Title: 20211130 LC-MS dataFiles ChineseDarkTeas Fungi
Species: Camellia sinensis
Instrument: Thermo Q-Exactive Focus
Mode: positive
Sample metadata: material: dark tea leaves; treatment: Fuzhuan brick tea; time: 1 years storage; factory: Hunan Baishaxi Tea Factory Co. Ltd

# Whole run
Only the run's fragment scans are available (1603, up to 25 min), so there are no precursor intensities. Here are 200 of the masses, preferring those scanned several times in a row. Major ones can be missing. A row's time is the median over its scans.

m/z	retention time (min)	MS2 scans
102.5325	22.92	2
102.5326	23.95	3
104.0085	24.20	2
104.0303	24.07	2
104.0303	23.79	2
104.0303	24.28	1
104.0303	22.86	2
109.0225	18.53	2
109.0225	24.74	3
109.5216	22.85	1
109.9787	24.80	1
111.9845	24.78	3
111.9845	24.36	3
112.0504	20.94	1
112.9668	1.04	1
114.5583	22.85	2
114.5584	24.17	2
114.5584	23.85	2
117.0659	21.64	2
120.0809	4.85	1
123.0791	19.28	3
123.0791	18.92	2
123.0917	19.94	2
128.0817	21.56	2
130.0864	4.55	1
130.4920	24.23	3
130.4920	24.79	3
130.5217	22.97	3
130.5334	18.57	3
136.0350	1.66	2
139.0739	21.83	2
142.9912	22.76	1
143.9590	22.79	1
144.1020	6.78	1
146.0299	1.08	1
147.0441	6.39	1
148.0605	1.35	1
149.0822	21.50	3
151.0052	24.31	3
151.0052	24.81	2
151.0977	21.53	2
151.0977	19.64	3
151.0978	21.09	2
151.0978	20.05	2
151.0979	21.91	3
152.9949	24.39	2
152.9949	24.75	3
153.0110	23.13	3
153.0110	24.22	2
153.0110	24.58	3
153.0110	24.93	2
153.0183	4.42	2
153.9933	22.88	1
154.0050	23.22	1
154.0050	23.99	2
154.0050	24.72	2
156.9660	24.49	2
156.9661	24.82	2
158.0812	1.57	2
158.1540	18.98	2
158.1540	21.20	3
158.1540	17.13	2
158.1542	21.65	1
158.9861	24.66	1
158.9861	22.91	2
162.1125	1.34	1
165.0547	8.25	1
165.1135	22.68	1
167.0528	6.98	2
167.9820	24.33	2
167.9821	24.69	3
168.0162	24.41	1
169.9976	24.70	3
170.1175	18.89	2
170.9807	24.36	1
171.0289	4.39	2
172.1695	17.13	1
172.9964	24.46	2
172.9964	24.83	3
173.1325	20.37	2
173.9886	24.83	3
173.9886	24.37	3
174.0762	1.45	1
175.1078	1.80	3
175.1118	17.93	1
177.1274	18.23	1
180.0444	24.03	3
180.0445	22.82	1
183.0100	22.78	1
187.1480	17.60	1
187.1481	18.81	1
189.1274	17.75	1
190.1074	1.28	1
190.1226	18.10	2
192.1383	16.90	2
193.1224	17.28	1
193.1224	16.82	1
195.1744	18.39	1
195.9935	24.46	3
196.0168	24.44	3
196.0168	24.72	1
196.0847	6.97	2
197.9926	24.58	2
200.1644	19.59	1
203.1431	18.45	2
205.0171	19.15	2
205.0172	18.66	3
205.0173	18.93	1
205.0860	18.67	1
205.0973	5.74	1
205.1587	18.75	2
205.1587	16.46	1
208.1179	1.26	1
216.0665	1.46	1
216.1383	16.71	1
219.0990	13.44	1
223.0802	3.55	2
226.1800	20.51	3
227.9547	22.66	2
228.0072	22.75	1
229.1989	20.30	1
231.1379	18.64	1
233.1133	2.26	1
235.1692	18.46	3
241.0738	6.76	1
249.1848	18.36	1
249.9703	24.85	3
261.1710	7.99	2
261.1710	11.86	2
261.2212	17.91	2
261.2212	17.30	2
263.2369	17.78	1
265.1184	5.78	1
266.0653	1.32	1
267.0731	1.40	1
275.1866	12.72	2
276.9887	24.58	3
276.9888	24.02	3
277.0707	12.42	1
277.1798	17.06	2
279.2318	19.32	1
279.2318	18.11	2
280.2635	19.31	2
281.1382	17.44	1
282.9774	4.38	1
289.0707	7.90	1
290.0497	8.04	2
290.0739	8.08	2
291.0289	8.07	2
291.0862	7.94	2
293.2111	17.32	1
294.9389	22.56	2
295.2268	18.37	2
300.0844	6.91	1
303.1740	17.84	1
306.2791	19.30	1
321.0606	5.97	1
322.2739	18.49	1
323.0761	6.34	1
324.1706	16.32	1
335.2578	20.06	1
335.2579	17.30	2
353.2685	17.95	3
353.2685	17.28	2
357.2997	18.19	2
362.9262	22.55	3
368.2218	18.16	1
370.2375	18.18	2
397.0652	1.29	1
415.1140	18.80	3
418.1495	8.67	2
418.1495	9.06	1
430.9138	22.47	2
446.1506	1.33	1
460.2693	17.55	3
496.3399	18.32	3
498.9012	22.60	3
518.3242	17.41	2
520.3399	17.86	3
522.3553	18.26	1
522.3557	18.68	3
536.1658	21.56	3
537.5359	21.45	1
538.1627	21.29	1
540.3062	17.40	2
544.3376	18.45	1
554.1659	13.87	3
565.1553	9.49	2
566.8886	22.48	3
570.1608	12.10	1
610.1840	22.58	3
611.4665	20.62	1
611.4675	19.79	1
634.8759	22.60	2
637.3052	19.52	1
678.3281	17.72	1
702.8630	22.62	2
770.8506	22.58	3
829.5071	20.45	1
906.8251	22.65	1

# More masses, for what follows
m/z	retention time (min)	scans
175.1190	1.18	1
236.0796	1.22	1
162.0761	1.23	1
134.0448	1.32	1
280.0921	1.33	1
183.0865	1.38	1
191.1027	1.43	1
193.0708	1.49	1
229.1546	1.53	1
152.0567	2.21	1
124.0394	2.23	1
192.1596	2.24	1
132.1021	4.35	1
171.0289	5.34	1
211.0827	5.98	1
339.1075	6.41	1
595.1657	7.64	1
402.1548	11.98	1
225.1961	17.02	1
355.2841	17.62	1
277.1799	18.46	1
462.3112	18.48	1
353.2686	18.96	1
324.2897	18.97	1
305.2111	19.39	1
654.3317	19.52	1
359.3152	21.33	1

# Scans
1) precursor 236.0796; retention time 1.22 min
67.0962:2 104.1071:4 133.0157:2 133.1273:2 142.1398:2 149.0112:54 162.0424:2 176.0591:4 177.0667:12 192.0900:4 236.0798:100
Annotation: [M+K]+ of C9H15N3O2; best candidate, uncertain: Hercynine, C[N+](C)(C)C(Cc1cnc[nH]1)C(=O)[O-]. Confidence 0.64. Likely class: Carboxylic acids and derivatives. This ion alone may not settle the call.
Peak assignments:
- 104.1071 C5H14NO+
- 133.0157 C5H6KN2+
- 149.0112 C5H6KN2O+
- 162.0424 C6H9KN3+
- 176.0591 C7H11KN3+
- 192.0900 C8H15KN3+
- 236.0798 C9H15KN3O2+ precursor

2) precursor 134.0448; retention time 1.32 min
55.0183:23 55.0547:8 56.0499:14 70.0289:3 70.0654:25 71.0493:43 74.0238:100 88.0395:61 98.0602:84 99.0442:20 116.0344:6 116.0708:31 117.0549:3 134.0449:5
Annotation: Best structure, with high confidence: Aspartic acid, NC(CC(=O)O)C(=O)O (C4H7NO4, [M+H]+).

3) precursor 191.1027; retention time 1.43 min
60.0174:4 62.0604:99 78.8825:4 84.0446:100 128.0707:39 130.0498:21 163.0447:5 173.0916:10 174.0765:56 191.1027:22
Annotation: [M+H]+ of C7H14N2O4; best candidate, uncertain: n5-(2-hydroxyethyl)-l-glutamine, NC(CCC(=O)NCCO)C(=O)O. Confidence 0.64. Likely class: Carboxylic acids and derivatives.
Peak assignments:
- 62.0604 C2H8NO+
- 84.0446 C4H6NO+
- 128.0707 C6H10NO2+
- 130.0498 C5H8NO3+
- 173.0916 C7H13N2O3+
- 174.0765 C7H12NO4+
- 191.1027 C7H15N2O4+ precursor
Ranked candidates for C7H14N2O4 [M+H]+:
- n5-(2-hydroxyethyl)-l-glutamine, NC(CCC(=O)NCCO)C(=O)O, p=64%
- 2-amino-5-(2-aminoethoxy)-5-oxopentanoic acid, NCCOC(=O)CCC(N)C(=O)O, p=12%
- none of these, p=24%

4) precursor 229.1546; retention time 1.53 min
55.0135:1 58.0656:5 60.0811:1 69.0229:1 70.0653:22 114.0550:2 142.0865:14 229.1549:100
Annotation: Tentatively Tmap, CC(C(=O)N1CCCC1C(=O)[O-])[N+](C)(C)C or a related isomer (C11H21N2O3, [M]+). Confidence 0.51. Likely class: Carboxylic acids and derivatives.
Peak assignments:
- 58.0656 C3H8N+
- 60.0811 C3H10N+
- 70.0653 C4H8N+
- 114.0550 C5H8NO2+
- 142.0865 C7H12NO2+
- 229.1549 C11H21N2O3+ precursor
Ranked candidates for C11H20N2O3 [M]+:
- Tmap, CC(C(=O)N1CCCC1C(=O)[O-])[N+](C)(C)C, p=44%
- none of these, p=56%

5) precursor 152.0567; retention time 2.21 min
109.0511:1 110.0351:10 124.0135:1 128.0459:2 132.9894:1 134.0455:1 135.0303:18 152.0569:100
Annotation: Putatively guanine (C5H5N5O, [M+H]+): Nc1nc(=O)c2[nH]cnc2[nH]1. (Organoheterocyclic compounds / Imidazopyrimidines).
Peak assignments:
- 109.0511 C4H5N4+
- 110.0351 C4H4N3O+
- 134.0455 C5H4N5+
- 135.0303 C5H3N4O+
- 152.0569 C5H6N5O+ precursor

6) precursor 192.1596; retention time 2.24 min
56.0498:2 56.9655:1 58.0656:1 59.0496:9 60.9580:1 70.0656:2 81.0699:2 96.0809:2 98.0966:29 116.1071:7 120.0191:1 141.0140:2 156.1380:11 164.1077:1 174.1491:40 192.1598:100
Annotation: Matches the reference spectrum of Triisopropanolamine. Formula C9H21NO3, ion [M+H]+, structure C(C(C)O)N(CC(C)O)CC(C)O.
Peak assignments:
- 59.0496 C3H7O+
- 81.0699 C6H9+
- 96.0809 C6H10N+
- 98.0966 C6H12N+
- 116.1071 C6H14NO+
- 156.1380 C9H18NO+
- 174.1491 C9H20NO2+
- 192.1598 C9H22NO3+ precursor

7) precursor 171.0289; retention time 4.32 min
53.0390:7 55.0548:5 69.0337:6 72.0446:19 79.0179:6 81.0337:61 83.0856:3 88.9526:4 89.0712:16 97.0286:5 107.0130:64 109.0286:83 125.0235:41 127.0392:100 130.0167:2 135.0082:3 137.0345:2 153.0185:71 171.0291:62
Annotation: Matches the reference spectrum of Gallic acid. Formula C7H6O5, ion [M+H]+, structure O=C(O)c1cc(O)c(O)c(O)c1. (Benzenoids > Benzene and substituted derivatives).
Peak assignments:
- 53.0390 C4H5+
- 69.0337 C4H5O+
- 81.0337 C5H5O+
- 97.0286 C5H5O2+
- 109.0286 C6H5O2+
- 125.0235 C6H5O3+
- 127.0392 C6H7O3+
- 153.0185 C7H5O4+
- 171.0291 C7H7O5+ precursor

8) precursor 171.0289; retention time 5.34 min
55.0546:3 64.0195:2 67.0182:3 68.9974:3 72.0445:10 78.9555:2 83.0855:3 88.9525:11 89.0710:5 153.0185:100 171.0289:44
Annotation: Likely Phloroglucinol carboxylic acid, O=C(O)c1c(O)cc(O)cc1O (C7H6O5, [M+H]+). Confidence 0.74.
Peak assignments:
- 153.0185 C7H5O4+
- 171.0289 C7H7O5+ precursor
Ranked candidates for C7H6O5 [M+H]+:
- Phloroglucinol carboxylic acid, O=C(O)c1c(O)cc(O)cc1O, p=74%
- 4-hydroxy-2-methyl-6-oxopyran-3-carboxylic acid, Cc1oc(=O)cc(O)c1C(=O)O, p=5%
- none of these, p=21%

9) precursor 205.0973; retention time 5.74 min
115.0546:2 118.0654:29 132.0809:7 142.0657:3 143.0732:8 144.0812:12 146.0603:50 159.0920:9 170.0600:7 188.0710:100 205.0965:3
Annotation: Putatively Tryptophan (C11H12N2O2, [M+H]+): NC(Cc1c[nH]c2ccccc12)C(=O)O Could also be O=C(O)CNCc1c[nH]c2ccccc12.
Peak assignments:
- 115.0546 C9H7+
- 118.0654 C8H8N+
- 132.0809 C9H10N+
- 142.0657 C10H8N+
- 144.0812 C10H10N+
- 146.0603 C9H8NO+
- 159.0920 C10H11N2+
- 170.0600 C11H8NO+
- 188.0710 C11H10NO2+
- 205.0965 C11H13N2O2+ precursor

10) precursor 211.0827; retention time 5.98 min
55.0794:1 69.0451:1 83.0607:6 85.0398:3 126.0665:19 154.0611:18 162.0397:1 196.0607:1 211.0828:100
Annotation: [M+H]+ of C8H10N4O3; best candidate, uncertain: 1,3,7-trimethyluric acid, Cn1c(=O)c2c(nc(O)n2C)n(C)c1=O. Confidence 0.51. Likely class: Imidazopyrimidines.
Peak assignments:
- 69.0451 C3H5N2+
- 83.0607 C4H7N2+
- 85.0398 C3H5N2O+
- 126.0665 C5H8N3O+
- 154.0611 C6H8N3O2+
- 211.0828 C8H11N4O3+ precursor
Ranked candidates for C8H10N4O3 [M+H]+:
- 1,3,7-trimethyluric acid, Cn1c(=O)c2c(nc(O)n2C)n(C)c1=O, p=51%
- 1,7,9-trimethyl-3H-purine-2,6,8-trione, Cn1c(=O)[nH]c2c(c1=O)n(C)c(=O)n2C, p=15%
- 1,3,9-trimethyluric acid, Cn1c(=O)c2[nH]c(=O)n(C)c2n(C)c1=O, p=11%
- none of these, p=23%

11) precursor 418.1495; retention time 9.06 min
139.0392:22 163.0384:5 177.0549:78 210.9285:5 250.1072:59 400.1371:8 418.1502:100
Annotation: CCN1C(=O)CCC1c1c(O)cc(O)c2c1OC(c1cc(O)c(O)c(O)c1)C(O)C2 or a close isomer (C21H23NO8, [M+H]+). Confidence 0.96. Likely class: Flavonoids.
Peak assignments:
- 139.0392 C7H7O3+
- 163.0384 C9H7O3+
- 177.0549 C10H9O3+
- 250.1072 C13H16NO4+
- 418.1502 C21H24NO8+ precursor
Ranked candidates for C21H23NO8 [M+H]+:
- CCN1C(=O)CCC1c1c(O)cc(O)c2c1OC(c1cc(O)c(O)c(O)c1)C(O)C2, p=24%
- none of these, p=76%

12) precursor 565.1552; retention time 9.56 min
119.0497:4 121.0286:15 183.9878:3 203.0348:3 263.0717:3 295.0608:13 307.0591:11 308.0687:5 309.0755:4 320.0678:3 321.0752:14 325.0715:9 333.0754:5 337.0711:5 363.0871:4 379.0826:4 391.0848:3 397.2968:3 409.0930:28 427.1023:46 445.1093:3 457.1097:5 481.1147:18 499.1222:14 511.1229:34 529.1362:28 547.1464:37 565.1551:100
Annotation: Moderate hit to Isoschaftoside, O=c1cc(-c2ccc(O)cc2)oc2c(C3OC(CO)C(O)C(O)C3O)c(O)c(C3OCC(O)C(O)C3O)c(O)c12; C26H28O14 as [M+H]+. The formula is firmer than the structure. Alternative with the same formula: Schaftoside (O=c1cc(-c2ccc(O)cc2)oc2c(C3OCC(O)C(O)C3O)c(O)c(C3OC(CO)C(O)C(O)C3O)c(O)c12).
Peak assignments:
- 325.0715 C18H13O6+
- 337.0711 C19H13O6+
- 427.1023 C22H19O9+
- 481.1147 C25H21O10+
- 511.1229 C26H23O11+
- 529.1362 C26H25O12+
- 547.1464 C26H27O13+
- 565.1551 C26H29O14+ precursor

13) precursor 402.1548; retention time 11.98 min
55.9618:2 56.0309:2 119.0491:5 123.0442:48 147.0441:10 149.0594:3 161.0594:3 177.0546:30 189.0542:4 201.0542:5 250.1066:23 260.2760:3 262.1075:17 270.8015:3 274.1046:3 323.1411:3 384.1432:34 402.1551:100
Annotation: [M+H]+ of C21H23NO7; best candidate, uncertain: Puerins I-IV, CCN1C(=O)CCC1c1c(O)cc(O)c2c1OC(c1ccc(O)c(O)c1)C(O)C2. Confidence 0.60. Likely class: Flavonoids.
Peak assignments:
- 119.0491 C8H7O+
- 123.0442 C7H7O2+
- 147.0441 C9H7O2+
- 149.0594 C9H9O2+
- 161.0594 C10H9O2+
- 177.0546 C10H9O3+
- 189.0542 C11H9O3+
- 201.0542 C12H9O3+
- 262.1075 C14H16NO4+
- 402.1551 C21H24NO7+ precursor
Ranked candidates for C21H23NO7 [M+H]+:
- Puerins I-IV, CCN1C(=O)CCC1c1c(O)cc(O)c2c1OC(c1ccc(O)c(O)c1)C(O)C2, p=60%
- CCN1C(=O)CCC1c1c(O)cc2c(c1O)CC(O)C(c1ccc(O)c(O)c1)O2 (in silico), p=3%
- none of these, p=37%

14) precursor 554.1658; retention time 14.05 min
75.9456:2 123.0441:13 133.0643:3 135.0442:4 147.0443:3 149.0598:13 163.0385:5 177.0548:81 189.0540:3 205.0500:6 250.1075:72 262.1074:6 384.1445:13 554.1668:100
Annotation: Level 3: C28H27NO11 | [M+H]+ | Purines I-IV gallate or isomer | CCN1C(=O)CCC1c1c(O)cc(O)c2c1OC(c1ccc(O)c(O)c1)C(OC(=O)c1cc(O)c(O)c(O)c1)C2.
Peak assignments:
- 123.0441 C7H7O2+
- 177.0548 C10H9O3+
- 189.0540 C11H9O3+
- 205.0500 C11H9O4+
- 250.1075 C13H16NO4+
- 262.1074 C14H16NO4+
- 384.1445 C21H22NO6+
- 554.1668 C28H28NO11+ precursor

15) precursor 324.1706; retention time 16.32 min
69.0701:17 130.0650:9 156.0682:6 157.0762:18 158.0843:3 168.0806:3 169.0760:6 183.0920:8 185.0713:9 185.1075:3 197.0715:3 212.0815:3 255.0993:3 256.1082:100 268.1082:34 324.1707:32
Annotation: Putatively neoechinulin A (C19H21N3O2, [M+H]+): C=CC(C)(C)c1[nH]c2ccccc2c1C=C1NC(=O)C(C)NC1=O The isomer C=CC(C)(C)c1[nH]c2ccccc2c1Cc1[nH]c(=O)c(C)nc1O fits about as well. Class: Carboxylic acids and derivatives.
Peak assignments:
- 69.0701 C5H9+
- 130.0650 C9H8N+
- 157.0762 C10H9N2+
- 169.0760 C11H9N2+
- 183.0920 C12H11N2+
- 185.0713 C11H9N2O+
- 185.1075 C12H13N2+
- 197.0715 C12H9N2O+
- 256.1082 C14H14N3O2+
- 268.1082 C15H14N3O2+
- 324.1707 C19H22N3O2+ precursor

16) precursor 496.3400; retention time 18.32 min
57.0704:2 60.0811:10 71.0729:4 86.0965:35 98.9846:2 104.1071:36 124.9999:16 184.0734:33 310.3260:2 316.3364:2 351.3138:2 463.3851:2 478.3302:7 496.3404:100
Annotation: lysophosphatidylcholine; LPC 16:0; C24H50NO7P; [M+H]+.
Peak assignments:
- 57.0704 C4H9+
- 60.0811 C3H10N+
- 86.0965 C5H12N+
- 98.9846 H4O4P+
- 104.1071 C5H14NO+
- 124.9999 C2H6O4P+
- 184.0734 C5H15NO4P+
- 478.3302 C24H49NO6P+
- 496.3404 C24H51NO7P+ precursor

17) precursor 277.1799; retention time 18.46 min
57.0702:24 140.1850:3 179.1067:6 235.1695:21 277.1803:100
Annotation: Tentatively (2,6-ditert-butyl-4-formylphenyl) acetate, CC(=O)Oc1c(C(C)(C)C)cc(C=O)cc1C(C)(C)C or a related isomer (C17H24O3, [M+H]+). Confidence 0.50.
Peak assignments:
- 57.0702 C4H9+
- 179.1067 C11H15O2+
- 235.1695 C15H23O2+
- 277.1803 C17H25O3+ precursor
Ranked candidates for C17H24O3 [M+H]+:
- (2,6-ditert-butyl-4-formylphenyl) acetate, CC(=O)Oc1c(C(C)(C)C)cc(C=O)cc1C(C)(C)C, p=21%
- (2,4-ditert-butyl-6-formylphenyl) acetate, CC(=O)Oc1c(C=O)cc(C(C)(C)C)cc1C(C)(C)C, p=5%
- (3,6-ditert-butyl-2-formylphenyl) acetate, CC(=O)Oc1c(C(C)(C)C)ccc(C(C)(C)C)c1C=O, p=3%
- CC(=O)OC=C1C=C(C(C)(C)C)C(=O)C(C(C)(C)C)=C1, p=3%
- none of these, p=68%

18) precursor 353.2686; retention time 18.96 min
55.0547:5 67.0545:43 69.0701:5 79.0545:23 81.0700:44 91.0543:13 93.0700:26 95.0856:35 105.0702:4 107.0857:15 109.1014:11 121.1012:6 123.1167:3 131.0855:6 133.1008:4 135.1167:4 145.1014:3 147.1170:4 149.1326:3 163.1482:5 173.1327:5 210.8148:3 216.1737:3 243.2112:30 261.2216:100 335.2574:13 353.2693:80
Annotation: [M+H]+ of MG 18:3, C21H36O4. Confidence 0.91.
Peak assignments:
- 55.0547 C4H7+
- 67.0545 C5H7+
- 69.0701 C5H9+
- 79.0545 C6H7+
- 81.0700 C6H9+
- 91.0543 C7H7+
- 93.0700 C7H9+
- 95.0856 C7H11+
- 105.0702 C8H9+
- 107.0857 C8H11+
- 109.1014 C8H13+
- 121.1012 C9H13+
- 131.0855 C10H11+
- 135.1167 C10H15+
- 163.1482 C12H19+
- 173.1327 C13H17+
- 243.2112 C18H27+
- 261.2216 C18H29O+
- 353.2693 C21H37O4+ precursor

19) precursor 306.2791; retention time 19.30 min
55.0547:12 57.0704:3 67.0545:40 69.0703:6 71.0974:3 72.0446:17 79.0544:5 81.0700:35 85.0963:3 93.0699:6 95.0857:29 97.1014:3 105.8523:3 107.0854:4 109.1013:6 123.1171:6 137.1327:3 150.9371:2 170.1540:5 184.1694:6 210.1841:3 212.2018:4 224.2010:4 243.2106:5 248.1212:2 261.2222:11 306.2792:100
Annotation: A weak lead: FA 18:3 amide of ethylamine, C20H35NO, [M+H]+. Confidence 0.56.
Peak assignments:
- 55.0547 C4H7+
- 57.0704 C4H9+
- 67.0545 C5H7+
- 69.0703 C5H9+
- 72.0446 C3H6NO+
- 79.0544 C6H7+
- 81.0700 C6H9+
- 93.0699 C7H9+
- 95.0857 C7H11+
- 97.1014 C7H13+
- 107.0854 C8H11+
- 109.1013 C8H13+
- 123.1171 C9H15+
- 137.1327 C10H17+
- 170.1540 C10H20NO+
- 184.1694 C11H22NO+
- 212.2018 C13H26NO+
- 224.2010 C14H26NO+
- 243.2106 C18H27+
- 261.2222 C18H29O+
- 306.2792 C20H36NO+ precursor

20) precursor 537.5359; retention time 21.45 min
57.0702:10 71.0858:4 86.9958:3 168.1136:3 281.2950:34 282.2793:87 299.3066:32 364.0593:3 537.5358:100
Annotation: Tentatively N-[2-(hexadecanoylamino)ethyl]hexadecanamide, CCCCCCCCCCCCCCCC(=O)NCCNC(=O)CCCCCCCCCCCCCCC or a related isomer (C34H68N2O2, [M+H]+). Confidence 0.62. Likely class: Fatty Acyls.
Peak assignments:
- 57.0702 C4H9+
- 71.0858 C5H11+
- 281.2950 C18H37N2+
- 282.2793 C18H36NO+
- 299.3066 C18H39N2O+
- 537.5358 C34H69N2O2+ precursor

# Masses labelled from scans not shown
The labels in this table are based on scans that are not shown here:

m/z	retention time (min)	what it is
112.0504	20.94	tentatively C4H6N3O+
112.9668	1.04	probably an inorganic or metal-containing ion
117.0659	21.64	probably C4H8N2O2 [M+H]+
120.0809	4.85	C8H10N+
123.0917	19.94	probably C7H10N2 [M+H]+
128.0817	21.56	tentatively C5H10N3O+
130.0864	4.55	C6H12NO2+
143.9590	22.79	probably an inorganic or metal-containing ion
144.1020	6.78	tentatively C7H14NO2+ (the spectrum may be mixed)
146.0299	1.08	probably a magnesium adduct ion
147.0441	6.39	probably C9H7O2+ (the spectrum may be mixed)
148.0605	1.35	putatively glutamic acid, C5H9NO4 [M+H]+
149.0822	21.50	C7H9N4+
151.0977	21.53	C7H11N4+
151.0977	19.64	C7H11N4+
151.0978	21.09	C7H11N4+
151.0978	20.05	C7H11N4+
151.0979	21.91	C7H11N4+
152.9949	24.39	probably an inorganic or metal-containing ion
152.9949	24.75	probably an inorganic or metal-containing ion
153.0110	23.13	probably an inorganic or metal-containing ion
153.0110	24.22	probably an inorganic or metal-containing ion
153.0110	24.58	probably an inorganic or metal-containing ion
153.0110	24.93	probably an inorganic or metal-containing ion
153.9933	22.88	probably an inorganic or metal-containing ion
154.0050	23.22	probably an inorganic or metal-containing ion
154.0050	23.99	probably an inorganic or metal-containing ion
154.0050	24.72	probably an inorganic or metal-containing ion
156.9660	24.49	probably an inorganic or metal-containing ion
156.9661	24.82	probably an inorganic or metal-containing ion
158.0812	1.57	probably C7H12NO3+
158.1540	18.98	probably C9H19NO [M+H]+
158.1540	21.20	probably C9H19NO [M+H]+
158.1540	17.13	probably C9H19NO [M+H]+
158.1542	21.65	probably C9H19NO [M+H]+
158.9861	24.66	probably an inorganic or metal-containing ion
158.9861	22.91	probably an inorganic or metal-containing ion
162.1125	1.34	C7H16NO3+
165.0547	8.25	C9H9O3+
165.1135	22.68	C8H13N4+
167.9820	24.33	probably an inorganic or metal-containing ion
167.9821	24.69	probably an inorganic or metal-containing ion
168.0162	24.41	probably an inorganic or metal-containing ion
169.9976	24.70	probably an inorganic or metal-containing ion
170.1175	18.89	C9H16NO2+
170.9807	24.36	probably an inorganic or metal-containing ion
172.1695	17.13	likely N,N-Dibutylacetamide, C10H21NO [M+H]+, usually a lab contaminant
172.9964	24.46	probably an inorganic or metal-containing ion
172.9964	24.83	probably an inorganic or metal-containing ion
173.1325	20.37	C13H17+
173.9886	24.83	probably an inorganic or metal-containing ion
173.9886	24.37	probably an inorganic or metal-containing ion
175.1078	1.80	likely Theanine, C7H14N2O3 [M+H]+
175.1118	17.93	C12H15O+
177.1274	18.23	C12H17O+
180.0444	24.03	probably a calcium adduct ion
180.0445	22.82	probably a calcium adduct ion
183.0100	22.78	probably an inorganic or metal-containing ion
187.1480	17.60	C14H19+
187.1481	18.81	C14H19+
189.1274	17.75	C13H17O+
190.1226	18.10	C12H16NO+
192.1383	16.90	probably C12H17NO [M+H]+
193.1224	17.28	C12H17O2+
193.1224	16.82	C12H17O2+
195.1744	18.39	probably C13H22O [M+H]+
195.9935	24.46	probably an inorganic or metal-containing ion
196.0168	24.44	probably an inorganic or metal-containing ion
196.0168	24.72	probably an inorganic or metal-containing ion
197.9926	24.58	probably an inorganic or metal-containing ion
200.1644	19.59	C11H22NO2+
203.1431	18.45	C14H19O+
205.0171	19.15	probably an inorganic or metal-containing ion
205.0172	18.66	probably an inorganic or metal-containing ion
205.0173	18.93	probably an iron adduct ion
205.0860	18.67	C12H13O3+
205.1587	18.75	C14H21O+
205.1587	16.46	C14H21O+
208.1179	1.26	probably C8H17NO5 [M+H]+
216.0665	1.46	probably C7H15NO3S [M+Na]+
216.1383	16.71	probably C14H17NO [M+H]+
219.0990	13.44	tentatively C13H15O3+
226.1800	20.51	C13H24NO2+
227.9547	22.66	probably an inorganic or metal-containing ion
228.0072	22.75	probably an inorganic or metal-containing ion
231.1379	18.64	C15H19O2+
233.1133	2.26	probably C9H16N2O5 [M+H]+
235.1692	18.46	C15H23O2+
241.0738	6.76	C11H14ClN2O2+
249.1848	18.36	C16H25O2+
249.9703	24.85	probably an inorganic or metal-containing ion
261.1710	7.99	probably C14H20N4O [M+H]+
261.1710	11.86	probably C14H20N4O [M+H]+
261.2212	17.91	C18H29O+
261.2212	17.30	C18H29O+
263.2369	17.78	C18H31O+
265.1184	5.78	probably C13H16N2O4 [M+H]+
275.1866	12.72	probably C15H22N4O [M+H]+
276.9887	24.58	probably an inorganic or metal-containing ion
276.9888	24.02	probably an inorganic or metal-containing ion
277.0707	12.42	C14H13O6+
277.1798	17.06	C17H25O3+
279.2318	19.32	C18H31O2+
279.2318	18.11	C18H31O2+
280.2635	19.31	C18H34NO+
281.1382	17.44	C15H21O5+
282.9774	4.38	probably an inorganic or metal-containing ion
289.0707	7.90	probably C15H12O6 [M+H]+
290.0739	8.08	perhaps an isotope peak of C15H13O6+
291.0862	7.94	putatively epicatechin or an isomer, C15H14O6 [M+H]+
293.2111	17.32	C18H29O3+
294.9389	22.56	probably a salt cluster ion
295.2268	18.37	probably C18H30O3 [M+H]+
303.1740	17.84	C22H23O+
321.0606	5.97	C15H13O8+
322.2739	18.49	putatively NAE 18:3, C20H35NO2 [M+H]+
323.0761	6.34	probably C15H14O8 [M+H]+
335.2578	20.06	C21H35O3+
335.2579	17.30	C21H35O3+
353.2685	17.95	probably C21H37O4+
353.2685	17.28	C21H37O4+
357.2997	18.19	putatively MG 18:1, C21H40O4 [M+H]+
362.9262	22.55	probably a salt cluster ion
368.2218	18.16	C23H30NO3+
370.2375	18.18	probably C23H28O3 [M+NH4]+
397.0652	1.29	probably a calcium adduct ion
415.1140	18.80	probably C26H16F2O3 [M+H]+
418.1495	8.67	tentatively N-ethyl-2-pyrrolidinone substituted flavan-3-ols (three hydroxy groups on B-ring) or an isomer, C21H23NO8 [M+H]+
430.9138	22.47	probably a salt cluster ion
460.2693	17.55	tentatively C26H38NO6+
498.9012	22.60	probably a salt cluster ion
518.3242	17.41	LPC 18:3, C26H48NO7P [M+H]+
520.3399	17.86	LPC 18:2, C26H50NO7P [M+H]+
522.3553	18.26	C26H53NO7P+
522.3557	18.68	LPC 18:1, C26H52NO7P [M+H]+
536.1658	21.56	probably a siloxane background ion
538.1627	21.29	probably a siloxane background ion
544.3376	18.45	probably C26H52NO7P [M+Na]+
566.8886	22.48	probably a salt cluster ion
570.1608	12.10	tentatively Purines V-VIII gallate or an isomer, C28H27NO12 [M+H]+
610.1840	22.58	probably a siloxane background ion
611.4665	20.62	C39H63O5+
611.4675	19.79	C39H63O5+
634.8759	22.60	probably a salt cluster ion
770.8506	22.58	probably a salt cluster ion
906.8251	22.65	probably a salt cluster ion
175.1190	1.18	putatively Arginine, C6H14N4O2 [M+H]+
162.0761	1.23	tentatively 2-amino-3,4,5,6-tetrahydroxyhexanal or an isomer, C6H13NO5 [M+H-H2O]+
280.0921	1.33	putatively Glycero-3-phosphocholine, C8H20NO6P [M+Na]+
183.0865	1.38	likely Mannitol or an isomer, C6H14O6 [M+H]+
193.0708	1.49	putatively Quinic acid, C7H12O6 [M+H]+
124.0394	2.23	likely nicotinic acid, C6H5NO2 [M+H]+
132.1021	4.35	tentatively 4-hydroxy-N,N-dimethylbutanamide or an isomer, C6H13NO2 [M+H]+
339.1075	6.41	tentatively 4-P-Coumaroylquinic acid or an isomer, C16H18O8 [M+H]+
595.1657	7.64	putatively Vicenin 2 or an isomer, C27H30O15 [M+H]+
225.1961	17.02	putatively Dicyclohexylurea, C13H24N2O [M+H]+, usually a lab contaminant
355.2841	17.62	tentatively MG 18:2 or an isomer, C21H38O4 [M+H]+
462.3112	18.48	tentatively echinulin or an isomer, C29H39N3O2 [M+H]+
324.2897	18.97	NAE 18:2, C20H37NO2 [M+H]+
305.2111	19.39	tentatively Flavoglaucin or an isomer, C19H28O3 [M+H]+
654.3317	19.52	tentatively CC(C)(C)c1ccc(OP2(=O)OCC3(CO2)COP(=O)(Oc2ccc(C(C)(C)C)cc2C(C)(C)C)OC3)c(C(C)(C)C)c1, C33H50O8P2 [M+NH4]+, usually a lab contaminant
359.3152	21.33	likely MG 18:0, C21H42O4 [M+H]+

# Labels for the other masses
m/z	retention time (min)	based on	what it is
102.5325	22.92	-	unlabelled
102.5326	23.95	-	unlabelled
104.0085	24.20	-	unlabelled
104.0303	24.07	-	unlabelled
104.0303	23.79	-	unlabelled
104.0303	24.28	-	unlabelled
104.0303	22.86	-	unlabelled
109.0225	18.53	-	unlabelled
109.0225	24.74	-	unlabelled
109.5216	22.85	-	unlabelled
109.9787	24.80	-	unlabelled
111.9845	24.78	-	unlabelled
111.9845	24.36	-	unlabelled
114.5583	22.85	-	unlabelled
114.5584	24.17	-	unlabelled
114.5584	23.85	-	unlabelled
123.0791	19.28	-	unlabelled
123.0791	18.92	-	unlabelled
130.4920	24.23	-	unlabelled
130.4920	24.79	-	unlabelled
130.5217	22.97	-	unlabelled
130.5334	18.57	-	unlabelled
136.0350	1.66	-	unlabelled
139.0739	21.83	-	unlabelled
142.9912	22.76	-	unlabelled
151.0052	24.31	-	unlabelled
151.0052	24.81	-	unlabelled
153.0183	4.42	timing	probably [M+H-H2O]+ of the molecule that gives 171.0289 (putatively Gallic acid)
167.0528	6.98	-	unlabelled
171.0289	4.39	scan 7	putatively Gallic acid, C7H6O5 [M+H]+
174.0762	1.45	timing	probably [M+H-NH3]+ of the molecule that gives 191.1027 (tentatively n5-(2-hydroxyethyl)-l-glutamine)
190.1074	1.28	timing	probably [M+H-H2O]+ of the molecule that gives 208.1179 (C8H17NO5)
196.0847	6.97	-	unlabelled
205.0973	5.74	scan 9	putatively Tryptophan or an isomer, C11H12N2O2 [M+H]+
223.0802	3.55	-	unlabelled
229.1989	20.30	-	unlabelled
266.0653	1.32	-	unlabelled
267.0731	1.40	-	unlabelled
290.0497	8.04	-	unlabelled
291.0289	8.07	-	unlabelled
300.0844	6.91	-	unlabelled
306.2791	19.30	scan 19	tentatively FA 18:3 amide of ethylamine, C20H35NO [M+H]+
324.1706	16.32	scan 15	putatively neoechinulin A or an isomer, C19H21N3O2 [M+H]+
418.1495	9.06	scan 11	CCN1C(=O)CCC1c1c(O)cc(O)c2c1OC(c1cc(O)c(O)c(O)c1)C(O)C2 or an isomer, C21H23NO8 [M+H]+
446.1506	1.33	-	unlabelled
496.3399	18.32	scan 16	LPC 16:0, C24H50NO7P [M+H]+
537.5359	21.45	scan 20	tentatively N-[2-(hexadecanoylamino)ethyl]hexadecanamide or an isomer, C34H68N2O2 [M+H]+, usually a lab contaminant
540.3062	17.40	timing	probably [M+Na]+ of the molecule that gives 518.3242 (LPC 18:3)
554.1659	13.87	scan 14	tentatively Purines I-IV gallate or an isomer, C28H27NO11 [M+H]+
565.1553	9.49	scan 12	tentatively Isoschaftoside or an isomer, C26H28O14 [M+H]+
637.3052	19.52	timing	probably [M+H]+ of the molecule that gives 654.3317 (C33H50O8P2), usually a lab contaminant
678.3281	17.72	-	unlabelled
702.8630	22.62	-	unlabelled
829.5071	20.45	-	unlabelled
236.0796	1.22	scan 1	tentatively Hercynine, C9H15N3O2 [M+K]+
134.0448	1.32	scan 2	likely Aspartic acid, C4H7NO4 [M+H]+
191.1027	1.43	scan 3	tentatively n5-(2-hydroxyethyl)-l-glutamine, C7H14N2O4 [M+H]+
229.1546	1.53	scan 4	tentatively Tmap or an isomer, C11H21N2O3 [M]+
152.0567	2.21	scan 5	putatively guanine, C5H5N5O [M+H]+
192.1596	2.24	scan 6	putatively Triisopropanolamine, C9H21NO3 [M+H]+, usually a lab contaminant
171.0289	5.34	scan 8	likely Phloroglucinol carboxylic acid, C7H6O5 [M+H]+
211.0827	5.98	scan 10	tentatively 1,3,7-trimethyluric acid, C8H10N4O3 [M+H]+
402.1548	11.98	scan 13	tentatively Puerins I-IV, C21H23NO7 [M+H]+
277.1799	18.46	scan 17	tentatively (2,6-ditert-butyl-4-formylphenyl) acetate or an isomer, C17H24O3 [M+H]+, usually a lab contaminant
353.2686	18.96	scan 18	MG 18:3, C21H36O4 [M+H]+

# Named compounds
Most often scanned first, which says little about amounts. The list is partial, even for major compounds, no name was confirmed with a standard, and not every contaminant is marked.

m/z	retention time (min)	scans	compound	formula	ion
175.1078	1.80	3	likely Theanine	C7H14N2O3	[M+H]+
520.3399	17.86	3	LPC 18:2	C26H50NO7P	[M+H]+
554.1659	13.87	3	tentatively Purines I-IV gallate or an isomer	C28H27NO11	[M+H]+
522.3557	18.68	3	LPC 18:1	C26H52NO7P	[M+H]+
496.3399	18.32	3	LPC 16:0	C24H50NO7P	[M+H]+
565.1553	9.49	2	tentatively Isoschaftoside or an isomer	C26H28O14	[M+H]+
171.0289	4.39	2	putatively Gallic acid	C7H6O5	[M+H]+
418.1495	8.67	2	tentatively N-ethyl-2-pyrrolidinone substituted flavan-3-ols (three hydroxy groups on B-ring) or an isomer	C21H23NO8	[M+H]+
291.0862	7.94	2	putatively epicatechin or an isomer	C15H14O6	[M+H]+
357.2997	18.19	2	putatively MG 18:1	C21H40O4	[M+H]+
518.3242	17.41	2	LPC 18:3	C26H48NO7P	[M+H]+
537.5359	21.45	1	tentatively N-[2-(hexadecanoylamino)ethyl]hexadecanamide or an isomer, usually a lab contaminant	C34H68N2O2	[M+H]+
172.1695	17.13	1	likely N,N-Dibutylacetamide, usually a lab contaminant	C10H21NO	[M+H]+
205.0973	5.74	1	putatively Tryptophan or an isomer	C11H12N2O2	[M+H]+
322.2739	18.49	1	putatively NAE 18:3	C20H35NO2	[M+H]+
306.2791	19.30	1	tentatively FA 18:3 amide of ethylamine	C20H35NO	[M+H]+
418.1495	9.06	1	CCN1C(=O)CCC1c1c(O)cc(O)c2c1OC(c1cc(O)c(O)c(O)c1)C(O)C2 or an isomer	C21H23NO8	[M+H]+
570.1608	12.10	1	tentatively Purines V-VIII gallate or an isomer	C28H27NO12	[M+H]+
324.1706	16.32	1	putatively neoechinulin A or an isomer	C19H21N3O2	[M+H]+
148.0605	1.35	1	putatively glutamic acid	C5H9NO4	[M+H]+
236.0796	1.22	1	tentatively Hercynine	C9H15N3O2	[M+K]+
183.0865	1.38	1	likely Mannitol or an isomer	C6H14O6	[M+H]+
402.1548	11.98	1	tentatively Puerins I-IV	C21H23NO7	[M+H]+
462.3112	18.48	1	tentatively echinulin or an isomer	C29H39N3O2	[M+H]+
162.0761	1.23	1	tentatively 2-amino-3,4,5,6-tetrahydroxyhexanal or an isomer	C6H13NO5	[M+H-H2O]+
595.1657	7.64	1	putatively Vicenin 2 or an isomer	C27H30O15	[M+H]+
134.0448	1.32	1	likely Aspartic acid	C4H7NO4	[M+H]+
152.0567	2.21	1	putatively guanine	C5H5N5O	[M+H]+
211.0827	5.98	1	tentatively 1,3,7-trimethyluric acid	C8H10N4O3	[M+H]+
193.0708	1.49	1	putatively Quinic acid	C7H12O6	[M+H]+
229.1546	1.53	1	tentatively Tmap or an isomer	C11H21N2O3	[M]+
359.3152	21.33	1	likely MG 18:0	C21H42O4	[M+H]+
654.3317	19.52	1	tentatively CC(C)(C)c1ccc(OP2(=O)OCC3(CO2)COP(=O)(Oc2ccc(C(C)(C)C)cc2C(C)(C)C)OC3)c(C(C)(C)C)c1, usually a lab contaminant	C33H50O8P2	[M+NH4]+
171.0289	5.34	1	likely Phloroglucinol carboxylic acid	C7H6O5	[M+H]+
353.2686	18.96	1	MG 18:3	C21H36O4	[M+H]+
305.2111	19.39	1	tentatively Flavoglaucin or an isomer	C19H28O3	[M+H]+
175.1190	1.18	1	putatively Arginine	C6H14N4O2	[M+H]+
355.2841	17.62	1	tentatively MG 18:2 or an isomer	C21H38O4	[M+H]+
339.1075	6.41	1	tentatively 4-P-Coumaroylquinic acid or an isomer	C16H18O8	[M+H]+
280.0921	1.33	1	putatively Glycero-3-phosphocholine	C8H20NO6P	[M+Na]+
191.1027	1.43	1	tentatively n5-(2-hydroxyethyl)-l-glutamine	C7H14N2O4	[M+H]+
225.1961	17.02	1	putatively Dicyclohexylurea, usually a lab contaminant	C13H24N2O	[M+H]+
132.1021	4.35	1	tentatively 4-hydroxy-N,N-dimethylbutanamide or an isomer	C6H13NO2	[M+H]+
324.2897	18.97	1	NAE 18:2	C20H37NO2	[M+H]+
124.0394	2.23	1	likely nicotinic acid	C6H5NO2	[M+H]+
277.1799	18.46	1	tentatively (2,6-ditert-butyl-4-formylphenyl) acetate or an isomer, usually a lab contaminant	C17H24O3	[M+H]+
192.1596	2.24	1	putatively Triisopropanolamine, usually a lab contaminant	C9H21NO3	[M+H]+